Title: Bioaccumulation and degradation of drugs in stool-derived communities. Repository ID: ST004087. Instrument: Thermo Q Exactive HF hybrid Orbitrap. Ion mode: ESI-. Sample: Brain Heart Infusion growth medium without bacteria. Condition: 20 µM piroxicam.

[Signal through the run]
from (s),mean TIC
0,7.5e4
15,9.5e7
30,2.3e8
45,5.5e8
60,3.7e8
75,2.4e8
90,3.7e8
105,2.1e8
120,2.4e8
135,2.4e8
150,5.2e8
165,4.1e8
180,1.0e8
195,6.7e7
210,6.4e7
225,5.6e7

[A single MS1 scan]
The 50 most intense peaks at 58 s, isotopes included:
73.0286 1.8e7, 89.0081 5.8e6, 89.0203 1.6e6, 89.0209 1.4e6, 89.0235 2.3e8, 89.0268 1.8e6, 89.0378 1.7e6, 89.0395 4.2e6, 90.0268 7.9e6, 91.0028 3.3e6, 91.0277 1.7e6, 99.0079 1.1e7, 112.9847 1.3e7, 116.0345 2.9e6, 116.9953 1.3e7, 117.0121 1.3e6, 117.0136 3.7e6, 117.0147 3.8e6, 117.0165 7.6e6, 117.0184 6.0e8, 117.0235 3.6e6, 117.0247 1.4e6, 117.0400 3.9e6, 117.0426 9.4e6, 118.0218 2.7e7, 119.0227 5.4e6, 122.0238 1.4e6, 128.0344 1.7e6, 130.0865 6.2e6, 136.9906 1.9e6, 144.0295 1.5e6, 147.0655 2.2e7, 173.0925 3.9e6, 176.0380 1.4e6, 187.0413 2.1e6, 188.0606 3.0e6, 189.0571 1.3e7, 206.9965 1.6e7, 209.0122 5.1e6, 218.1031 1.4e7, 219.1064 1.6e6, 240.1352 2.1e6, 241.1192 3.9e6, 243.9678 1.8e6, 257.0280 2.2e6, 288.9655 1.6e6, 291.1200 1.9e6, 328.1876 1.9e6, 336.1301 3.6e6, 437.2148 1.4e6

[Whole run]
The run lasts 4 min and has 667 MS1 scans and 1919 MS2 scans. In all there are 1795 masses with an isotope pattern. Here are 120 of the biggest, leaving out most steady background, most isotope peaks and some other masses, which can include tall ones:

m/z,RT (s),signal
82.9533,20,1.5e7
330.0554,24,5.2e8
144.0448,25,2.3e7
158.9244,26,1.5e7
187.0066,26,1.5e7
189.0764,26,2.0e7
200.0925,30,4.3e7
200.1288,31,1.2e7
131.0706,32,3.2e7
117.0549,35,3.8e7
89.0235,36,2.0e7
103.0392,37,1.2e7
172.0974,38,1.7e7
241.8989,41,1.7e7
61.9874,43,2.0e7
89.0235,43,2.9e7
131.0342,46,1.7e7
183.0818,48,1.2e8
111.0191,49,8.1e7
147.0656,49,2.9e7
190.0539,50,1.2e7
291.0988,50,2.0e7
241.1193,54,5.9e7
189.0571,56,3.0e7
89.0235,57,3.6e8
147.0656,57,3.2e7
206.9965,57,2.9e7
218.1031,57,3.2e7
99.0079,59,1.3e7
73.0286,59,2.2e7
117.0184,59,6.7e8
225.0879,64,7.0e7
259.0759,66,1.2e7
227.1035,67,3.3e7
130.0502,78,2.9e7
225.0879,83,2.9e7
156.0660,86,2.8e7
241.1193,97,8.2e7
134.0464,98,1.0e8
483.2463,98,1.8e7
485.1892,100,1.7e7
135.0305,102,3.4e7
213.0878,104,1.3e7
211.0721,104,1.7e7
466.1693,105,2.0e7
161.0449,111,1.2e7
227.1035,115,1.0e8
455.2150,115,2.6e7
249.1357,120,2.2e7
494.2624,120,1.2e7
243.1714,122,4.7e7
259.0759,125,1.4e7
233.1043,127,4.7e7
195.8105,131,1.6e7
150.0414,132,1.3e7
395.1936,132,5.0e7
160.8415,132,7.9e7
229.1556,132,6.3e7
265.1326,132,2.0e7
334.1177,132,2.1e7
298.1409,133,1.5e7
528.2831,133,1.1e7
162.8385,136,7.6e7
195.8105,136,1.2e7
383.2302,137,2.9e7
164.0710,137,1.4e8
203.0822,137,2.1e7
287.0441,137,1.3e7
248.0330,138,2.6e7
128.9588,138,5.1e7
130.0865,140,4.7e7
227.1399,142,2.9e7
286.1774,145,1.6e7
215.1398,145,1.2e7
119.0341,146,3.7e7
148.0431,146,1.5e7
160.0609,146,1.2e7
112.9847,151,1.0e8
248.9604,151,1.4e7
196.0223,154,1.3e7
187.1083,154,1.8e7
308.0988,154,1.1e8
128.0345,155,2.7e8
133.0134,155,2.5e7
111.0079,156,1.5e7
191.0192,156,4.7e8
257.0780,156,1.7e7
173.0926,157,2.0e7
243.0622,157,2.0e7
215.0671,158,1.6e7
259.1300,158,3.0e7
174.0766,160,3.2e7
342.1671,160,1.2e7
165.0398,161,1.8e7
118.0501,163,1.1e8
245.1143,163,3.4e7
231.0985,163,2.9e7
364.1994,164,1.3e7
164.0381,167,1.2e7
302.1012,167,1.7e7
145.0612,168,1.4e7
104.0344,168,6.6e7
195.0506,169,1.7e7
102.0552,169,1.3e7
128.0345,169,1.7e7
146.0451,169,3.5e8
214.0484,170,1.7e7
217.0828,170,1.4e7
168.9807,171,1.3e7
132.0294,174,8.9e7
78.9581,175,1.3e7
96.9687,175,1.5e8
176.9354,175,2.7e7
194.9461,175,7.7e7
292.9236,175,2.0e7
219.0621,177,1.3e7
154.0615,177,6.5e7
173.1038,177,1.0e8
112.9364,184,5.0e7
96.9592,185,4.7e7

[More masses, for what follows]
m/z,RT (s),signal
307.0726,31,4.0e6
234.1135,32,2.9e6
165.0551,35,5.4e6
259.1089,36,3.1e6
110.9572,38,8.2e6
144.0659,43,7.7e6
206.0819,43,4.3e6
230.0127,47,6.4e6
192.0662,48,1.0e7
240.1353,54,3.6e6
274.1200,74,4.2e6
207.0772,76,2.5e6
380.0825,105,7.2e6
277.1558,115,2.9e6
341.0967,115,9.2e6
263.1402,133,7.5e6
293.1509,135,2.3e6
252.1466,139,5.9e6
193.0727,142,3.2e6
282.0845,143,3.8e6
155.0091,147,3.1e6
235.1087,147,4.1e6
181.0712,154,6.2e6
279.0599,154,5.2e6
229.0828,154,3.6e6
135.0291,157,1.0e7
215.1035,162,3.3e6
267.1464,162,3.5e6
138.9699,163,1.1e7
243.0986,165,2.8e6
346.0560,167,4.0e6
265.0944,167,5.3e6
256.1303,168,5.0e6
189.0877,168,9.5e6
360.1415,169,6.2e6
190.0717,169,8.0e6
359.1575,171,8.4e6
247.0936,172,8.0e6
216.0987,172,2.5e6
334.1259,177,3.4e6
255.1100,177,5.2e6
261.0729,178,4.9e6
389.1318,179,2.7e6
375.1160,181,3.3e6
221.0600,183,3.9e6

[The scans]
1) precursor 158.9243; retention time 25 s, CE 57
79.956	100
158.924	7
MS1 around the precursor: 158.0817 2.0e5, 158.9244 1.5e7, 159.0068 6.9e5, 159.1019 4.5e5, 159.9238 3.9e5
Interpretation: [M-H]- of CH4O3S3; best candidate, uncertain: (sulfodisulfanyl)methane, CSSS(=O)(=O)O. A better scan would help confirm this. Estimated probability 0.69.
Chance of each structure for CH4O3S3 [M-H]-:
- 0.69 (sulfodisulfanyl)methane, CSSS(=O)(=O)O
- 0.31 something else

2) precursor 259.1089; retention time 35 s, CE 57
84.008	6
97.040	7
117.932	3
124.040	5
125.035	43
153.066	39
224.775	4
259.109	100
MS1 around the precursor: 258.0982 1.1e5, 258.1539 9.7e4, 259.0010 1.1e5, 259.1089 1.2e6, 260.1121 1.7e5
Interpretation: cyclo(tyrosyl-prolyl), C14H16N2O3, [M-H]-, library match (level 2). SMILES O=C1C(Cc2ccc(O)cc2)N=C(O)C2CCCN12. (Carboxylic acids and derivatives).
Assigned peaks:
- m/z 84.008 C3H2NO2-
- m/z 97.040 C4H5N2O-
- m/z 124.040 C6H6NO2-
- m/z 125.035 C5H5N2O2-
- m/z 153.066 C7H9N2O2- (*C1N=C(O)C2CCCN2C1=O)
- m/z 259.109 precursor

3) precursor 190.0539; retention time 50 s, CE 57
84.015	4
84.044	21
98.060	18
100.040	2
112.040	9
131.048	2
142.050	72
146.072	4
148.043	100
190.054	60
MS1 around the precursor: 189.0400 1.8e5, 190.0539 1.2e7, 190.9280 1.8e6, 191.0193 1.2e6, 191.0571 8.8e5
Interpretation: Level 2: N-acetyl-dl-methionine | C7H13NO3S | [M-H]- | CSCCC(N=C(C)O)C(=O)O.
Assigned peaks:
- m/z 84.044 C4H6NO-
- m/z 98.060 C5H8NO- (loss of C2H4O2S)
- m/z 100.040 C4H6NO2- (loss of C3H6OS)
- m/z 112.040 C5H6NO2- (loss of C2H6OS)
- m/z 142.050 C6H8NO3- (loss of CH4S)
- m/z 148.043 C5H10NO2S- (loss of C2H2O)
- m/z 190.054 precursor

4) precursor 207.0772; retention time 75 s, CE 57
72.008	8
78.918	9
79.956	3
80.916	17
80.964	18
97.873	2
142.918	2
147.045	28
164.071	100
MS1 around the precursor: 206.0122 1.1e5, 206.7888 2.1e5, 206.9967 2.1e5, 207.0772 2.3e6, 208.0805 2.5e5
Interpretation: Likely N-carbamoylphenylalanine, NC(=O)NC(Cc1ccccc1)C(=O)O (C10H12N2O3, [M-H]-). Estimated probability 0.77. Class: Carboxylic acids and derivatives.
Chance of each structure for C10H12N2O3 [M-H]-:
- 0.77 N-carbamoylphenylalanine, NC(=O)NC(Cc1ccccc1)C(=O)O
- 0.23 something else
Assigned peaks:
- m/z 72.008 C2H2NO2-
- m/z 147.045 C9H7O2- (*C(Cc1ccccc1)C(=O)O)
- m/z 164.071 C9H10NO2- (loss of HNCO)

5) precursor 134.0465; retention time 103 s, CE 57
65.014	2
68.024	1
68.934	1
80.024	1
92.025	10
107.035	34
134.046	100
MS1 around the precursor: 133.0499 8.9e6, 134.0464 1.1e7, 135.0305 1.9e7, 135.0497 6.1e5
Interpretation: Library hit: Adenine; C5H5N5; [M-H]-; Nc1nc[nH]c2ncnc1-2. Belongs to Imidazopyrimidines.
Assigned peaks:
- m/z 65.014 C3HN2- (loss of C2H3N3)
- m/z 80.024 C3H2N3- (loss of C2H2N2)
- m/z 92.025 C4H2N3- (loss of CH2N2)
- m/z 107.035 C4H3N4- (loss of HCN)
- m/z 134.046 precursor

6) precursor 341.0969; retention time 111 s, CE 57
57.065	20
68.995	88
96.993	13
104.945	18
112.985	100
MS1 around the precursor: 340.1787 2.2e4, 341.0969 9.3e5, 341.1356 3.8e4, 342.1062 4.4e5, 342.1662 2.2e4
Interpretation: Likely Pyroglutamylvaline, CC(C)C(NC(=O)C1CCC(=O)N1)C(=O)O or a close isomer (C10H16N2O4, [M+CF3COO]-). Estimated probability 0.79. Class: Carboxylic acids and derivatives. Another ion of the same compound would help confirm this.
Assigned peaks:
- m/z 68.995 CF3-
- m/z 112.985 C2F3O2-

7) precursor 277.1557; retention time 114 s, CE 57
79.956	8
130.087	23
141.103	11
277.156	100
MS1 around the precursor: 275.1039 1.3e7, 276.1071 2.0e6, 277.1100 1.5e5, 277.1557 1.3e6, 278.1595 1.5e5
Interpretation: Tentatively H-Phe-Leu-OH, CC(C)CC(NC(=O)C(N)Cc1ccccc1)C(=O)O or a related isomer (C15H22N2O3, [M-H]-). Estimated probability 0.59.
Chance of each structure for C15H22N2O3 [M-H]-:
- 0.15 H-Phe-Leu-OH, CC(C)CC(NC(=O)C(N)Cc1ccccc1)C(=O)O
- 0.13 Phenylalanylisoleucine, CCC(C)C(NC(=O)C(N)Cc1ccccc1)C(=O)O
- 0.72 something else
Assigned peaks:
- m/z 130.087 C6H12NO2-
- m/z 141.103 C7H13N2O-
- m/z 277.156 precursor

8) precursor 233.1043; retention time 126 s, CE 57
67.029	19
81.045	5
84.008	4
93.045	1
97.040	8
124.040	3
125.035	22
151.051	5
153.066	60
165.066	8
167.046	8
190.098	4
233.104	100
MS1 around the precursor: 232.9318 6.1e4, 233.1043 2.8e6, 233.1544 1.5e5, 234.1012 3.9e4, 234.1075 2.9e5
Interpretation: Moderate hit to Cyclo(his-pro), O=C1NC(Cc2cnc[nH]2)C(=O)N2CCCC12; C11H14N4O2 as [M-H]-. The formula is firmer than the structure.
Assigned peaks:
- m/z 67.029 C3H3N2-
- m/z 81.045 C4H5N2-
- m/z 84.008 C3H2NO2-
- m/z 97.040 C4H5N2O-
- m/z 125.035 C5H5N2O2-
- m/z 151.051 C7H7N2O2- (loss of C4H6N2)
- m/z 153.066 C7H9N2O2- (loss of C4H4N2)
- m/z 165.066 C8H9N2O2- (loss of C3H4N2)
- m/z 190.098 C10H12N3O- (loss of HNCO)
- m/z 233.104 precursor

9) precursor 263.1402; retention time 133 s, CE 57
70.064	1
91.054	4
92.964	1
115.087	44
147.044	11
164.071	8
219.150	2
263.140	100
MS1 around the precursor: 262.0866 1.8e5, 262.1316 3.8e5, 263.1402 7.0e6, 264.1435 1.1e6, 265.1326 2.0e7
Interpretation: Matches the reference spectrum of Valylphenylalanine. Formula C14H20N2O3, ion [M-H]-, structure CC(C)C(N)C(=O)NC(Cc1ccccc1)C(=O)O. (Organic acids and derivatives > Carboxylic acids and derivatives).
Assigned peaks:
- m/z 91.054 C7H7- (*Cc1ccccc1)
- m/z 115.087 C5H11N2O- (*NC(=O)C(N)C(C)C)
- m/z 147.044 C9H7O2- (*C(Cc1ccccc1)C(=O)O)
- m/z 164.071 C9H10NO2- (*NC(Cc1ccccc1)C(=O)O)
- m/z 219.150 C13H19N2O- (loss of CO2)
- m/z 263.140 precursor

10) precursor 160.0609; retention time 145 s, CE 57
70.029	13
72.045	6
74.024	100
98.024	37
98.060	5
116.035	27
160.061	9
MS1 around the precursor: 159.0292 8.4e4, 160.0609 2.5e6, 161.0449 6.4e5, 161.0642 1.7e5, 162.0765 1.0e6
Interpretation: C6H11NO4, [M-H]-, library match (level 2). SMILES CC(=O)NC(C(=O)O)C(C)O.
Assigned peaks:
- m/z 70.029 C3H4NO- (loss of C3H6O3)
- m/z 72.045 C3H6NO- (loss of C3H4O3)
- m/z 74.024 C2H4NO2- glycinate
- m/z 98.024 C4H4NO2- (loss of C2H6O2)
- m/z 116.035 C4H6NO3- (loss of C2H4O)
- m/z 160.061 precursor

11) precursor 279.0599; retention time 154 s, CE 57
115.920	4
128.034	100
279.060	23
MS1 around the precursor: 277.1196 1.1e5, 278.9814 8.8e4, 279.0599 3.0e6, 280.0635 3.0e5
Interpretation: Tentatively PyroGlu-Glu, O=C(O)CCC(NC(=O)C1CCC(=O)N1)C(=O)O or a related isomer (C10H14N2O6, [M+Na-2H]-). Estimated probability 0.65. Class: Carboxylic acids and derivatives. Another ion of the same compound would help confirm this.
Assigned peaks:
- m/z 128.034 C5H6NO3-
- m/z 279.060 precursor

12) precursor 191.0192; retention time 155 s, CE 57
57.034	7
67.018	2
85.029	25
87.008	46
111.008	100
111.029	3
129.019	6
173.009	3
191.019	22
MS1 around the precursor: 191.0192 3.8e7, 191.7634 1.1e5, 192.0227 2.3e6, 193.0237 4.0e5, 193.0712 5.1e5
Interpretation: Putatively Citric acid (C6H8O7, [M-H]-): O=C(O)CC(O)(CC(=O)O)C(=O)O. Belongs to Organic acids and derivatives / Carboxylic acids and derivatives.
Assigned peaks:
- m/z 57.034 C3H5O-
- m/z 85.029 C4H5O2-
- m/z 87.008 C3H3O3-
- m/z 111.008 C5H3O3- (loss of CH4O4)
- m/z 129.019 C5H5O4- (loss of CH2O3)
- m/z 173.009 C6H5O6- (loss of H2O)
- m/z 191.019 precursor

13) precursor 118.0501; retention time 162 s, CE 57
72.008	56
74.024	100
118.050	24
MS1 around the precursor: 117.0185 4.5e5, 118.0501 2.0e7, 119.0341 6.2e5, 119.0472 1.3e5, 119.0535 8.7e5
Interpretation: threonine, CC(O)C(N)C(=O)O; C4H9NO3, [M-H]-. No standard was run. Estimated probability 0.93. Class: Carboxylic acids and derivatives.
Chance of each structure for C4H9NO3 [M-H]-:
- 0.93 threonine, CC(O)C(N)C(=O)O
- 0.07 something else
Assigned peaks:
- m/z 72.008 C2H2NO2- (loss of C2H6O)
- m/z 74.024 C2H4NO2- glycinate
- m/z 118.050 precursor

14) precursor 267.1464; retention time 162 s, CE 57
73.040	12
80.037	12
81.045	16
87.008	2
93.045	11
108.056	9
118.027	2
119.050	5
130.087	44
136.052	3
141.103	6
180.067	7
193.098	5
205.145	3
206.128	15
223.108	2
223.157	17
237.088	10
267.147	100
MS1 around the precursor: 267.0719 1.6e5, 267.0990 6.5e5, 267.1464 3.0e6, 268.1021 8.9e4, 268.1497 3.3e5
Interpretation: Tentatively Histidinyl-Leucine, CC(C)CC(NC(=O)C(N)Cc1c[nH]cn1)C(=O)O or a related isomer (C12H20N4O3, [M-H]-). Estimated probability 0.58. Class: Carboxylic acids and derivatives.
Chance of each structure for C12H20N4O3 [M-H]-:
- 0.26 Histidinyl-Leucine, CC(C)CC(NC(=O)C(N)Cc1c[nH]cn1)C(=O)O
- 0.16 Histidinyl-Isoleucine, CCC(C)C(NC(=O)C(N)Cc1c[nH]cn1)C(=O)O
- 0.58 something else
Assigned peaks:
- m/z 73.040 C2H5N2O-
- m/z 81.045 C4H5N2-
- m/z 87.008 C3H3O3-
- m/z 93.045 C5H5N2-
- m/z 108.056 C5H6N3-
- m/z 119.050 C8H7O-
- m/z 130.087 C6H12NO2-
- m/z 136.052 C6H6N3O-
- m/z 141.103 C7H13N2O-
- m/z 180.067 C9H10NO3- (loss of C3H9N3)
- m/z 193.098 C10H13N2O2- (loss of C2H6N2O)
- m/z 205.145 C11H17N4- (loss of CH2O3)
- m/z 206.128 C11H16N3O- (loss of CH3NO2)
- m/z 223.108 C11H15N2O3- (loss of CH4N2)
- m/z 223.157 C11H19N4O- (loss of CO2)
- m/z 267.147 precursor

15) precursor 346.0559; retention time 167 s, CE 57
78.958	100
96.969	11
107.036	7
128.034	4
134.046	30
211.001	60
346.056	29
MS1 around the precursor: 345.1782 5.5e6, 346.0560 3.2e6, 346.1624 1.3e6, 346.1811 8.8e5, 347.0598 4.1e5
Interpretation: Putatively 3'-AMP (C10H14N5O7P, [M-H]-): Nc1ncnc2c1ncn2C1OC(CO)C(OP(=O)(O)O)C1O Ambiguous: adenosine 5'-monophosphate (Nc1ncnc2c1ncn2C1OC(COP(=O)(O)O)C(O)C1O) fits too. Compound class: Nucleosides, nucleotides, and analogues > Ribonucleoside 3'-phosphates.
Assigned peaks:
- m/z 78.958 O3P-
- m/z 96.969 H2O4P-
- m/z 134.046 C5H4N5-
- m/z 346.056 precursor

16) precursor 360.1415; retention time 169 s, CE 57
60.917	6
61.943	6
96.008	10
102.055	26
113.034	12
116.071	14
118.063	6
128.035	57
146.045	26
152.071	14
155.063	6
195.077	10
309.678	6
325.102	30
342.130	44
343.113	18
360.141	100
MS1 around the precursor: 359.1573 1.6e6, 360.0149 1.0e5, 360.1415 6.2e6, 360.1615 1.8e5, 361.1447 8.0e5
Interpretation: Tentatively Asp-Val-Glu, CC(C)C(NC(=O)C(N)CC(=O)O)C(=O)NC(CCC(=O)O)C(=O)O or a related isomer (C14H23N3O8, [M-H]-). Estimated probability 0.69. Class: Polypeptides.
Assigned peaks:
- m/z 96.008 C4H2NO2-
- m/z 102.055 C4H8NO2-
- m/z 113.034 C4H5N2O2-
- m/z 116.071 C5H10NO2-
- m/z 128.035 C5H6NO3-
- m/z 146.045 C5H8NO4-
- m/z 152.071 C8H10NO2-
- m/z 195.077 C9H11N2O3-
- m/z 325.102 C14H17N2O7- (loss of H2O + NH3)
- m/z 342.130 C14H20N3O7- (loss of H2O)
- m/z 343.113 C14H19N2O8- (loss of NH3)
- m/z 360.141 precursor

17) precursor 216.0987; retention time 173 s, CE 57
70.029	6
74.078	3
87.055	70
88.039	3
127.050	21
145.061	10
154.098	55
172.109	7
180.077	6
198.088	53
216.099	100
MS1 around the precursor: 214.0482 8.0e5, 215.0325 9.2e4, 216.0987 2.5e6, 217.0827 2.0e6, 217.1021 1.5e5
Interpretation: Neutral formula C8H15N3O4 ([M-H]-); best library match Alanyl-l-glutamine, SMILES CC(N)C(=O)NC(CCC(N)=O)C(=O)O.
Assigned peaks:
- m/z 87.055 C3H7N2O-
- m/z 127.050 C5H7N2O2- (loss of C3H7NO2)
- m/z 145.061 C5H9N2O3- (loss of C3H5NO)
- m/z 154.098 C7H12N3O- (loss of CH2O3)
- m/z 172.109 C7H14N3O2- (loss of CO2)
- m/z 180.077 C8H10N3O2- (loss of 2 H2O)
- m/z 198.088 C8H12N3O3- (loss of H2O)
- m/z 216.099 precursor

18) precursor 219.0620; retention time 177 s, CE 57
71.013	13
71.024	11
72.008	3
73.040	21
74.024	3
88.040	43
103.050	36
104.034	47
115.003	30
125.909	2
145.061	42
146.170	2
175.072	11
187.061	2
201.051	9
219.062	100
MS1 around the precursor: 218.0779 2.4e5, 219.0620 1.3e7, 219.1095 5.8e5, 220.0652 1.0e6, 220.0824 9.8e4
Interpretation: Tentatively H-ser-asp-oh, NC(CO)C(=O)NC(CC(=O)O)C(=O)O or a related isomer (C7H12N2O6, [M-H]-). Estimated probability 0.63.
Assigned peaks:
- m/z 71.013 C3H3O2-
- m/z 71.024 C2H3N2O-
- m/z 72.008 C2H2NO2-
- m/z 73.040 C2H5N2O-
- m/z 74.024 C2H4NO2-
- m/z 88.040 C3H6NO2-
- m/z 103.050 C3H7N2O2-
- m/z 104.034 C3H6NO3-
- m/z 115.003 C4H3O4-
- m/z 145.061 C5H9N2O3- (loss of C2H2O3)
- m/z 175.072 C6H11N2O4- (loss of CO2)
- m/z 201.051 C7H9N2O5- (loss of H2O)
- m/z 219.062 precursor

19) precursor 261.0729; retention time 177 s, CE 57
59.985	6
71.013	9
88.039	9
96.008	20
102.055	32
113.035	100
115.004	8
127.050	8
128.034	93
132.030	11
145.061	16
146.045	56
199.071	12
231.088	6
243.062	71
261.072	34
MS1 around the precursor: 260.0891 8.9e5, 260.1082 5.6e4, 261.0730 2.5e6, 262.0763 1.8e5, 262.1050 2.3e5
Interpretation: Asp-Glu, C9H14N2O7, [M-H]-, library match (level 2). SMILES NC(CC(=O)O)C(=O)NC(CCC(=O)O)C(=O)O.
Assigned peaks:
- m/z 96.008 C4H2NO2-
- m/z 102.055 C4H8NO2-
- m/z 113.035 C4H5N2O2-
- m/z 128.034 C5H6NO3-
- m/z 146.045 C5H8NO4- (*NC(CCC(=O)O)C(=O)O)
- m/z 199.071 C8H11N2O4- (loss of CH2O3)
- m/z 243.062 C9H11N2O6- (loss of H2O)
- m/z 261.072 precursor

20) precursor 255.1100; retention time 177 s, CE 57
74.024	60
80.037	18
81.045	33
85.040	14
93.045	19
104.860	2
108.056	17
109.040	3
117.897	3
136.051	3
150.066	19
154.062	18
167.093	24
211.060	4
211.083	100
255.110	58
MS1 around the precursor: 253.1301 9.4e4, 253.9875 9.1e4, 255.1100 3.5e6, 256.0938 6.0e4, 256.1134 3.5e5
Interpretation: Likely Histidylthreonine, CC(O)C(NC(=O)C(N)Cc1c[nH]cn1)C(=O)O or a close isomer (C10H16N4O4, [M-H]-). Estimated probability 0.71. Class: Carboxylic acids and derivatives.
Assigned peaks:
- m/z 74.024 C2H4NO2-
- m/z 81.045 C4H5N2-
- m/z 85.040 C3H5N2O-
- m/z 93.045 C5H5N2-
- m/z 108.056 C5H6N3-
- m/z 150.066 C7H8N3O-
- m/z 154.062 C6H8N3O2-
- m/z 167.093 C7H11N4O- (loss of C3H4O3)
- m/z 211.083 C8H11N4O3- (loss of C2H4O)
- m/z 255.110 precursor

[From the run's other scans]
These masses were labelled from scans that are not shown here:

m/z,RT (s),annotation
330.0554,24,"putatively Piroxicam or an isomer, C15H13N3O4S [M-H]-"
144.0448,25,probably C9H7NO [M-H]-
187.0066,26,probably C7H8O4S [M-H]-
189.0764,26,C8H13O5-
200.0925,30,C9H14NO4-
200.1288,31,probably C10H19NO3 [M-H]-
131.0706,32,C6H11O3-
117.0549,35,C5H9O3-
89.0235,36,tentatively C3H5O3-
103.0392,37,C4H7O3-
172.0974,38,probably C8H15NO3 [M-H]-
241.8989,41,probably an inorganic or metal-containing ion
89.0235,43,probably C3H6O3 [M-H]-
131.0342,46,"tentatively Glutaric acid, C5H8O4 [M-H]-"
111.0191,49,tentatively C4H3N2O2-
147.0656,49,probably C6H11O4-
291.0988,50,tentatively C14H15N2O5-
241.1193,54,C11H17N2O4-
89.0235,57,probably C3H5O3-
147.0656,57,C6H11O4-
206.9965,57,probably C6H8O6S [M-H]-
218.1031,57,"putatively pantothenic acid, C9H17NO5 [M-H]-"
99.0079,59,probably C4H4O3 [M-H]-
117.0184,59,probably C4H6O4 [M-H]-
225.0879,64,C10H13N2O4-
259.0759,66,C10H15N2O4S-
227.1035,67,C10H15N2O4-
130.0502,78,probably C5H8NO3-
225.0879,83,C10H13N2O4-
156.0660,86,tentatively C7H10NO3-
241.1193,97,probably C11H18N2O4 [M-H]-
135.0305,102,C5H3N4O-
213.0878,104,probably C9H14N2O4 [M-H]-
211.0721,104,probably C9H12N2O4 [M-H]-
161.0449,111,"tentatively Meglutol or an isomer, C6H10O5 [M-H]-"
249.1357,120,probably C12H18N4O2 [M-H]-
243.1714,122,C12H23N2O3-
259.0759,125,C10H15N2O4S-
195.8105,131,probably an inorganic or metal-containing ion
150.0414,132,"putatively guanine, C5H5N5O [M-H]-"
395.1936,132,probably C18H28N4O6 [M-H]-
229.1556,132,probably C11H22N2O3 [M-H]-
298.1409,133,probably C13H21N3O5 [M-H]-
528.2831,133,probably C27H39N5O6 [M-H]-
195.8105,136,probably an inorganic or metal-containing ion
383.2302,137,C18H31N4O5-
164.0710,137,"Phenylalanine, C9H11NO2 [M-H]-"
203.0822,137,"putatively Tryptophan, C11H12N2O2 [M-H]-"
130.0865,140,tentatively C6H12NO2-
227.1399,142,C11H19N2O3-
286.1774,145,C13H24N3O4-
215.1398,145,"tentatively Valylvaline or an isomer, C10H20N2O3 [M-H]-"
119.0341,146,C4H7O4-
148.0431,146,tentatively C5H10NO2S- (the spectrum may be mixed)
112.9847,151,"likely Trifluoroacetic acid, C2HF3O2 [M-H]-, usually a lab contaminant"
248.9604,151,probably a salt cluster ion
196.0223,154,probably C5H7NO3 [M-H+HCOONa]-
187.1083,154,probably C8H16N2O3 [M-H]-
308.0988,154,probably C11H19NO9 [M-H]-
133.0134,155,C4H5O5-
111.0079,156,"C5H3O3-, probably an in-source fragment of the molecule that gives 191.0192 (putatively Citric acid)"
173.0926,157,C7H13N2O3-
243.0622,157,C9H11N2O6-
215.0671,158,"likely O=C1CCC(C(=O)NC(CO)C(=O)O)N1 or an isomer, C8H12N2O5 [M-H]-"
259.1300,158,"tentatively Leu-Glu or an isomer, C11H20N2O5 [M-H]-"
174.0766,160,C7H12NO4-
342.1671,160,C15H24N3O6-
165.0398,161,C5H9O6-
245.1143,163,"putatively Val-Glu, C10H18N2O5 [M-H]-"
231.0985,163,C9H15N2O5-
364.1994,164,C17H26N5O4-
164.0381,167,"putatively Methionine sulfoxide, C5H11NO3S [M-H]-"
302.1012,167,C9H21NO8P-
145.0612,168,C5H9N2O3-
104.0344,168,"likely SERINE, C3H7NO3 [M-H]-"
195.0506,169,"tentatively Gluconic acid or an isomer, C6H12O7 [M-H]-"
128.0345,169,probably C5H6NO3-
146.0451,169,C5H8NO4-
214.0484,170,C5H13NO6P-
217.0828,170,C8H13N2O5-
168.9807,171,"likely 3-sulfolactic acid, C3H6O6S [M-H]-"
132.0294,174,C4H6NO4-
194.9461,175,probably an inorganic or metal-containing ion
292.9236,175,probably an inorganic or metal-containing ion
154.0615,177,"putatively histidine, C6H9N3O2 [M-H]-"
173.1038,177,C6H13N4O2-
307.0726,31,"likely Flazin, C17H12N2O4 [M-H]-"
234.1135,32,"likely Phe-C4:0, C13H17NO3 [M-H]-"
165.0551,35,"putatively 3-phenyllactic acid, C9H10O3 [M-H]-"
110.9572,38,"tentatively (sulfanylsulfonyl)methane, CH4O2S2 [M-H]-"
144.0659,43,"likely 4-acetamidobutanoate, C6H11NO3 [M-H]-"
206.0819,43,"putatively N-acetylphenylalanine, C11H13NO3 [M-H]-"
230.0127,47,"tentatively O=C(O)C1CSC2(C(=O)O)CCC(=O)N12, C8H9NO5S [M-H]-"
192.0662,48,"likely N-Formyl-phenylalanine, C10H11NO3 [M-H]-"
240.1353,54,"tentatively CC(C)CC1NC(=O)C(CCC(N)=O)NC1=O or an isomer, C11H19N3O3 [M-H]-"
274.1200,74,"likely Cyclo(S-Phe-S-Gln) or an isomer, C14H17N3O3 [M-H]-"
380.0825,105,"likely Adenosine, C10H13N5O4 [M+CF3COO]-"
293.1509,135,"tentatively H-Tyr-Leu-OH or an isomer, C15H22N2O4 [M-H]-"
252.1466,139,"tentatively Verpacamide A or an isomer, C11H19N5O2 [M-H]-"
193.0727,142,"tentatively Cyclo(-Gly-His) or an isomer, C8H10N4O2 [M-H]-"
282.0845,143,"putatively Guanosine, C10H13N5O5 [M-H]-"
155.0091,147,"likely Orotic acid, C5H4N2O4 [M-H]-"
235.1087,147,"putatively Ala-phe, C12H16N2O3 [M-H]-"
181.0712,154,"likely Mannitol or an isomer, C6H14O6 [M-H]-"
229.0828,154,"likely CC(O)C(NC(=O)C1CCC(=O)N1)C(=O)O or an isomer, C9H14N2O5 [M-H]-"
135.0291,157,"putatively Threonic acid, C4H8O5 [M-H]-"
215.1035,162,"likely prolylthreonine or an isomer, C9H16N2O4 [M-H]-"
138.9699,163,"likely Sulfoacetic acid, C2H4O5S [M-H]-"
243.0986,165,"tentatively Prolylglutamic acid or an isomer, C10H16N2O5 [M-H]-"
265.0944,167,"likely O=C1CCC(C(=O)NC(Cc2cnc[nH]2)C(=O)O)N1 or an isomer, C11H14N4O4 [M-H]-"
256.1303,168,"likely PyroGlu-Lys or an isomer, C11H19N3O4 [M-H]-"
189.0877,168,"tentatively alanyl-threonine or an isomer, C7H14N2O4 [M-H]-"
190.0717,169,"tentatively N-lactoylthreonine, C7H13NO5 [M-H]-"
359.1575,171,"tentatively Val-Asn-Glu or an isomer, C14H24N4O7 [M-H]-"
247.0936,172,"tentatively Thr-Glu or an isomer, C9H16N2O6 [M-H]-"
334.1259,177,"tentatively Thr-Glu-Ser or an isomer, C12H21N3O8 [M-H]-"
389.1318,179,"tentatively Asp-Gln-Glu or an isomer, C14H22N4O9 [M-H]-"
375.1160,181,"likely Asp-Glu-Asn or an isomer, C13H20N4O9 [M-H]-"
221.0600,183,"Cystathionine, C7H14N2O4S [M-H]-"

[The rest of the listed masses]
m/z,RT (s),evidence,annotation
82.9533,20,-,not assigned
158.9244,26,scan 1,"tentatively (sulfodisulfanyl)methane, CH4O3S3 [M-H]-"
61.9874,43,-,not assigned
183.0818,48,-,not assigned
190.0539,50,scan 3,"putatively N-acetyl-dl-methionine, C7H13NO3S [M-H]-"
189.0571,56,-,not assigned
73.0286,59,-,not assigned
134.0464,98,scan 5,"putatively Adenine, C5H5N5 [M-H]-"
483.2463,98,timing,probably [2M-H]- of the molecule that gives 241.1193 (C11H18N2O4)
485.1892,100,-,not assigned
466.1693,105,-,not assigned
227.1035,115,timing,probably [M-H]- of the molecule that gives 341.0967 (likely Pyroglutamylvaline or an isomer)
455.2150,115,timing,probably [2M-H]- of the molecule that gives 341.0967 (likely Pyroglutamylvaline or an isomer)
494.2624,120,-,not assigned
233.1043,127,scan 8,"tentatively Cyclo(his-pro) or an isomer, C11H14N4O2 [M-H]-"
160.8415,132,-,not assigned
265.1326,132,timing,probably [M+Cl]- of the molecule that gives 229.1556 (C11H22N2O3)
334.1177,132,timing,probably [M+Cl]- of the molecule that gives 298.1409 (C13H21N3O5)
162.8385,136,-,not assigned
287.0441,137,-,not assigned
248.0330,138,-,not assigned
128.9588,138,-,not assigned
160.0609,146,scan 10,"putatively CC(=O)NC(C(=O)O)C(C)O, C6H11NO4 [M-H]-"
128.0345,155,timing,probably [M-H]- of the molecule that gives 196.0223 (C5H7NO3)
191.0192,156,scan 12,"putatively Citric acid, C6H8O7 [M-H]-"
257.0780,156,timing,probably [M-H]- of the molecule that gives 279.0599 (tentatively PyroGlu-Glu or an isomer)
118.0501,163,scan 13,"threonine, C4H9NO3 [M-H]-"
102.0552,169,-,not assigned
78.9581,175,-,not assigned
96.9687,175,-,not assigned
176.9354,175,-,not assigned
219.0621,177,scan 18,"tentatively H-ser-asp-oh or an isomer, C7H12N2O6 [M-H]-"
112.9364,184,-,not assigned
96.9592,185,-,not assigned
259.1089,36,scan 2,"putatively cyclo(tyrosyl-prolyl), C14H16N2O3 [M-H]-"
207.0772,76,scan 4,"likely N-carbamoylphenylalanine, C10H12N2O3 [M-H]-"
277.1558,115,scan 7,"tentatively H-Phe-Leu-OH or an isomer, C15H22N2O3 [M-H]-"
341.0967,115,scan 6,"likely Pyroglutamylvaline or an isomer, C10H16N2O4 [M+CF3COO]-"
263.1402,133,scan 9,"putatively Valylphenylalanine, C14H20N2O3 [M-H]-"
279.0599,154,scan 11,"tentatively PyroGlu-Glu or an isomer, C10H14N2O6 [M+Na-2H]-"
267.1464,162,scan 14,"tentatively Histidinyl-Leucine or an isomer, C12H20N4O3 [M-H]-"
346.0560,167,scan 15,"putatively 3'-AMP or an isomer, C10H14N5O7P [M-H]-"
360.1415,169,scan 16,"tentatively Asp-Val-Glu or an isomer, C14H23N3O8 [M-H]-"
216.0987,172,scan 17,"putatively Alanyl-l-glutamine, C8H15N3O4 [M-H]-"
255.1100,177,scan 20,"likely Histidylthreonine or an isomer, C10H16N4O4 [M-H]-"
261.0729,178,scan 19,"putatively Asp-Glu, C9H14N2O7 [M-H]-"

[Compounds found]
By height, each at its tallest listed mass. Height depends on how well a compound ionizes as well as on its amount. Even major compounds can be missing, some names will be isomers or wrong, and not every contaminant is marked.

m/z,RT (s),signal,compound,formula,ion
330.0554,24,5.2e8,putatively Piroxicam or an isomer,C15H13N3O4S,[M-H]-
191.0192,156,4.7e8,putatively Citric acid,C6H8O7,[M-H]-
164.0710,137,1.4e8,Phenylalanine,C9H11NO2,[M-H]-
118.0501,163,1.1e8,threonine,C4H9NO3,[M-H]-
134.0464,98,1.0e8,putatively Adenine,C5H5N5,[M-H]-
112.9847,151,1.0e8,"likely Trifluoroacetic acid, usually a lab contaminant",C2HF3O2,[M-H]-
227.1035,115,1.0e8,likely Pyroglutamylvaline or an isomer,C10H16N2O4,probably [M-H]-
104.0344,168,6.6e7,likely SERINE,C3H7NO3,[M-H]-
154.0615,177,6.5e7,putatively histidine,C6H9N3O2,[M-H]-
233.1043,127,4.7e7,tentatively Cyclo(his-pro) or an isomer,C11H14N4O2,[M-H]-
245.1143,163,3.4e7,putatively Val-Glu,C10H18N2O5,[M-H]-
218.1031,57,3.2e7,putatively pantothenic acid,C9H17NO5,[M-H]-
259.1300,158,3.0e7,tentatively Leu-Glu or an isomer,C11H20N2O5,[M-H]-
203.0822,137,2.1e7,putatively Tryptophan,C11H12N2O2,[M-H]-
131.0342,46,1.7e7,tentatively Glutaric acid,C5H8O4,[M-H]-
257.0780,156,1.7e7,tentatively PyroGlu-Glu or an isomer,C10H14N2O6,probably [M-H]-
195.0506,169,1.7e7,tentatively Gluconic acid or an isomer,C6H12O7,[M-H]-
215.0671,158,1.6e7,likely O=C1CCC(C(=O)NC(CO)C(=O)O)N1 or an isomer,C8H12N2O5,[M-H]-
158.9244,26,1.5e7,tentatively (sulfodisulfanyl)methane,CH4O3S3,[M-H]-
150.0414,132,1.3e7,putatively guanine,C5H5N5O,[M-H]-
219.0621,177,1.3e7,tentatively H-ser-asp-oh or an isomer,C7H12N2O6,[M-H]-
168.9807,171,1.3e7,likely 3-sulfolactic acid,C3H6O6S,[M-H]-
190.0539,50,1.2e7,putatively N-acetyl-dl-methionine,C7H13NO3S,[M-H]-
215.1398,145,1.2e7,tentatively Valylvaline or an isomer,C10H20N2O3,[M-H]-
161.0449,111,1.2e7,tentatively Meglutol or an isomer,C6H10O5,[M-H]-
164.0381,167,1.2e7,putatively Methionine sulfoxide,C5H11NO3S,[M-H]-
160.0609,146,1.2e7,putatively CC(=O)NC(C(=O)O)C(C)O,C6H11NO4,[M-H]-
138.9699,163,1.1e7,likely Sulfoacetic acid,C2H4O5S,[M-H]-
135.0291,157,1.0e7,putatively Threonic acid,C4H8O5,[M-H]-
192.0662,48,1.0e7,likely N-Formyl-phenylalanine,C10H11NO3,[M-H]-
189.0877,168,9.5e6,tentatively alanyl-threonine or an isomer,C7H14N2O4,[M-H]-
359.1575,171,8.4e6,tentatively Val-Asn-Glu or an isomer,C14H24N4O7,[M-H]-
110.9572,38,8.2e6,tentatively (sulfanylsulfonyl)methane,CH4O2S2,[M-H]-
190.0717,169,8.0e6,tentatively N-lactoylthreonine,C7H13NO5,[M-H]-
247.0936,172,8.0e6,tentatively Thr-Glu or an isomer,C9H16N2O6,[M-H]-
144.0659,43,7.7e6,likely 4-acetamidobutanoate,C6H11NO3,[M-H]-
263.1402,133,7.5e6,putatively Valylphenylalanine,C14H20N2O3,[M-H]-
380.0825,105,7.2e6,likely Adenosine,C10H13N5O4,[M+CF3COO]-
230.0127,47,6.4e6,tentatively O=C(O)C1CSC2(C(=O)O)CCC(=O)N12,C8H9NO5S,[M-H]-
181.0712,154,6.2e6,likely Mannitol or an isomer,C6H14O6,[M-H]-
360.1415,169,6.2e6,tentatively Asp-Val-Glu or an isomer,C14H23N3O8,[M-H]-
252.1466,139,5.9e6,tentatively Verpacamide A or an isomer,C11H19N5O2,[M-H]-
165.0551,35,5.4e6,putatively 3-phenyllactic acid,C9H10O3,[M-H]-
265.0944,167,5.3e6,likely O=C1CCC(C(=O)NC(Cc2cnc[nH]2)C(=O)O)N1 or an isomer,C11H14N4O4,[M-H]-
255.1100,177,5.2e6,likely Histidylthreonine or an isomer,C10H16N4O4,[M-H]-
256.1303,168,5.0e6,likely PyroGlu-Lys or an isomer,C11H19N3O4,[M-H]-
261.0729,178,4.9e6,putatively Asp-Glu,C9H14N2O7,[M-H]-
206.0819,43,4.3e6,putatively N-acetylphenylalanine,C11H13NO3,[M-H]-
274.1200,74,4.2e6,likely Cyclo(S-Phe-S-Gln) or an isomer,C14H17N3O3,[M-H]-
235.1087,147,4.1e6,putatively Ala-phe,C12H16N2O3,[M-H]-
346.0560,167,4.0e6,putatively 3'-AMP or an isomer,C10H14N5O7P,[M-H]-
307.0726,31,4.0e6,likely Flazin,C17H12N2O4,[M-H]-
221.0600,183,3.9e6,Cystathionine,C7H14N2O4S,[M-H]-
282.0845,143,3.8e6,putatively Guanosine,C10H13N5O5,[M-H]-
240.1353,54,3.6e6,tentatively CC(C)CC1NC(=O)C(CCC(N)=O)NC1=O or an isomer,C11H19N3O3,[M-H]-
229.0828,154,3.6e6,likely CC(O)C(NC(=O)C1CCC(=O)N1)C(=O)O or an isomer,C9H14N2O5,[M-H]-
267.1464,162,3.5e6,tentatively Histidinyl-Leucine or an isomer,C12H20N4O3,[M-H]-
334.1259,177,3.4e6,tentatively Thr-Glu-Ser or an isomer,C12H21N3O8,[M-H]-
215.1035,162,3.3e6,likely prolylthreonine or an isomer,C9H16N2O4,[M-H]-
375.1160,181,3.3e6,likely Asp-Glu-Asn or an isomer,C13H20N4O9,[M-H]-
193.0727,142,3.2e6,tentatively Cyclo(-Gly-His) or an isomer,C8H10N4O2,[M-H]-
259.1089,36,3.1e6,putatively cyclo(tyrosyl-prolyl),C14H16N2O3,[M-H]-
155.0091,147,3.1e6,likely Orotic acid,C5H4N2O4,[M-H]-
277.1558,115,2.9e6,tentatively H-Phe-Leu-OH or an isomer,C15H22N2O3,[M-H]-
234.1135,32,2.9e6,likely Phe-C4:0,C13H17NO3,[M-H]-
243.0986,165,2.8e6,tentatively Prolylglutamic acid or an isomer,C10H16N2O5,[M-H]-
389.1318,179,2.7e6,tentatively Asp-Gln-Glu or an isomer,C14H22N4O9,[M-H]-
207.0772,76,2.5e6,likely N-carbamoylphenylalanine,C10H12N2O3,[M-H]-
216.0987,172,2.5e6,putatively Alanyl-l-glutamine,C8H15N3O4,[M-H]-
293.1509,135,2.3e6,tentatively H-Tyr-Leu-OH or an isomer,C15H22N2O4,[M-H]-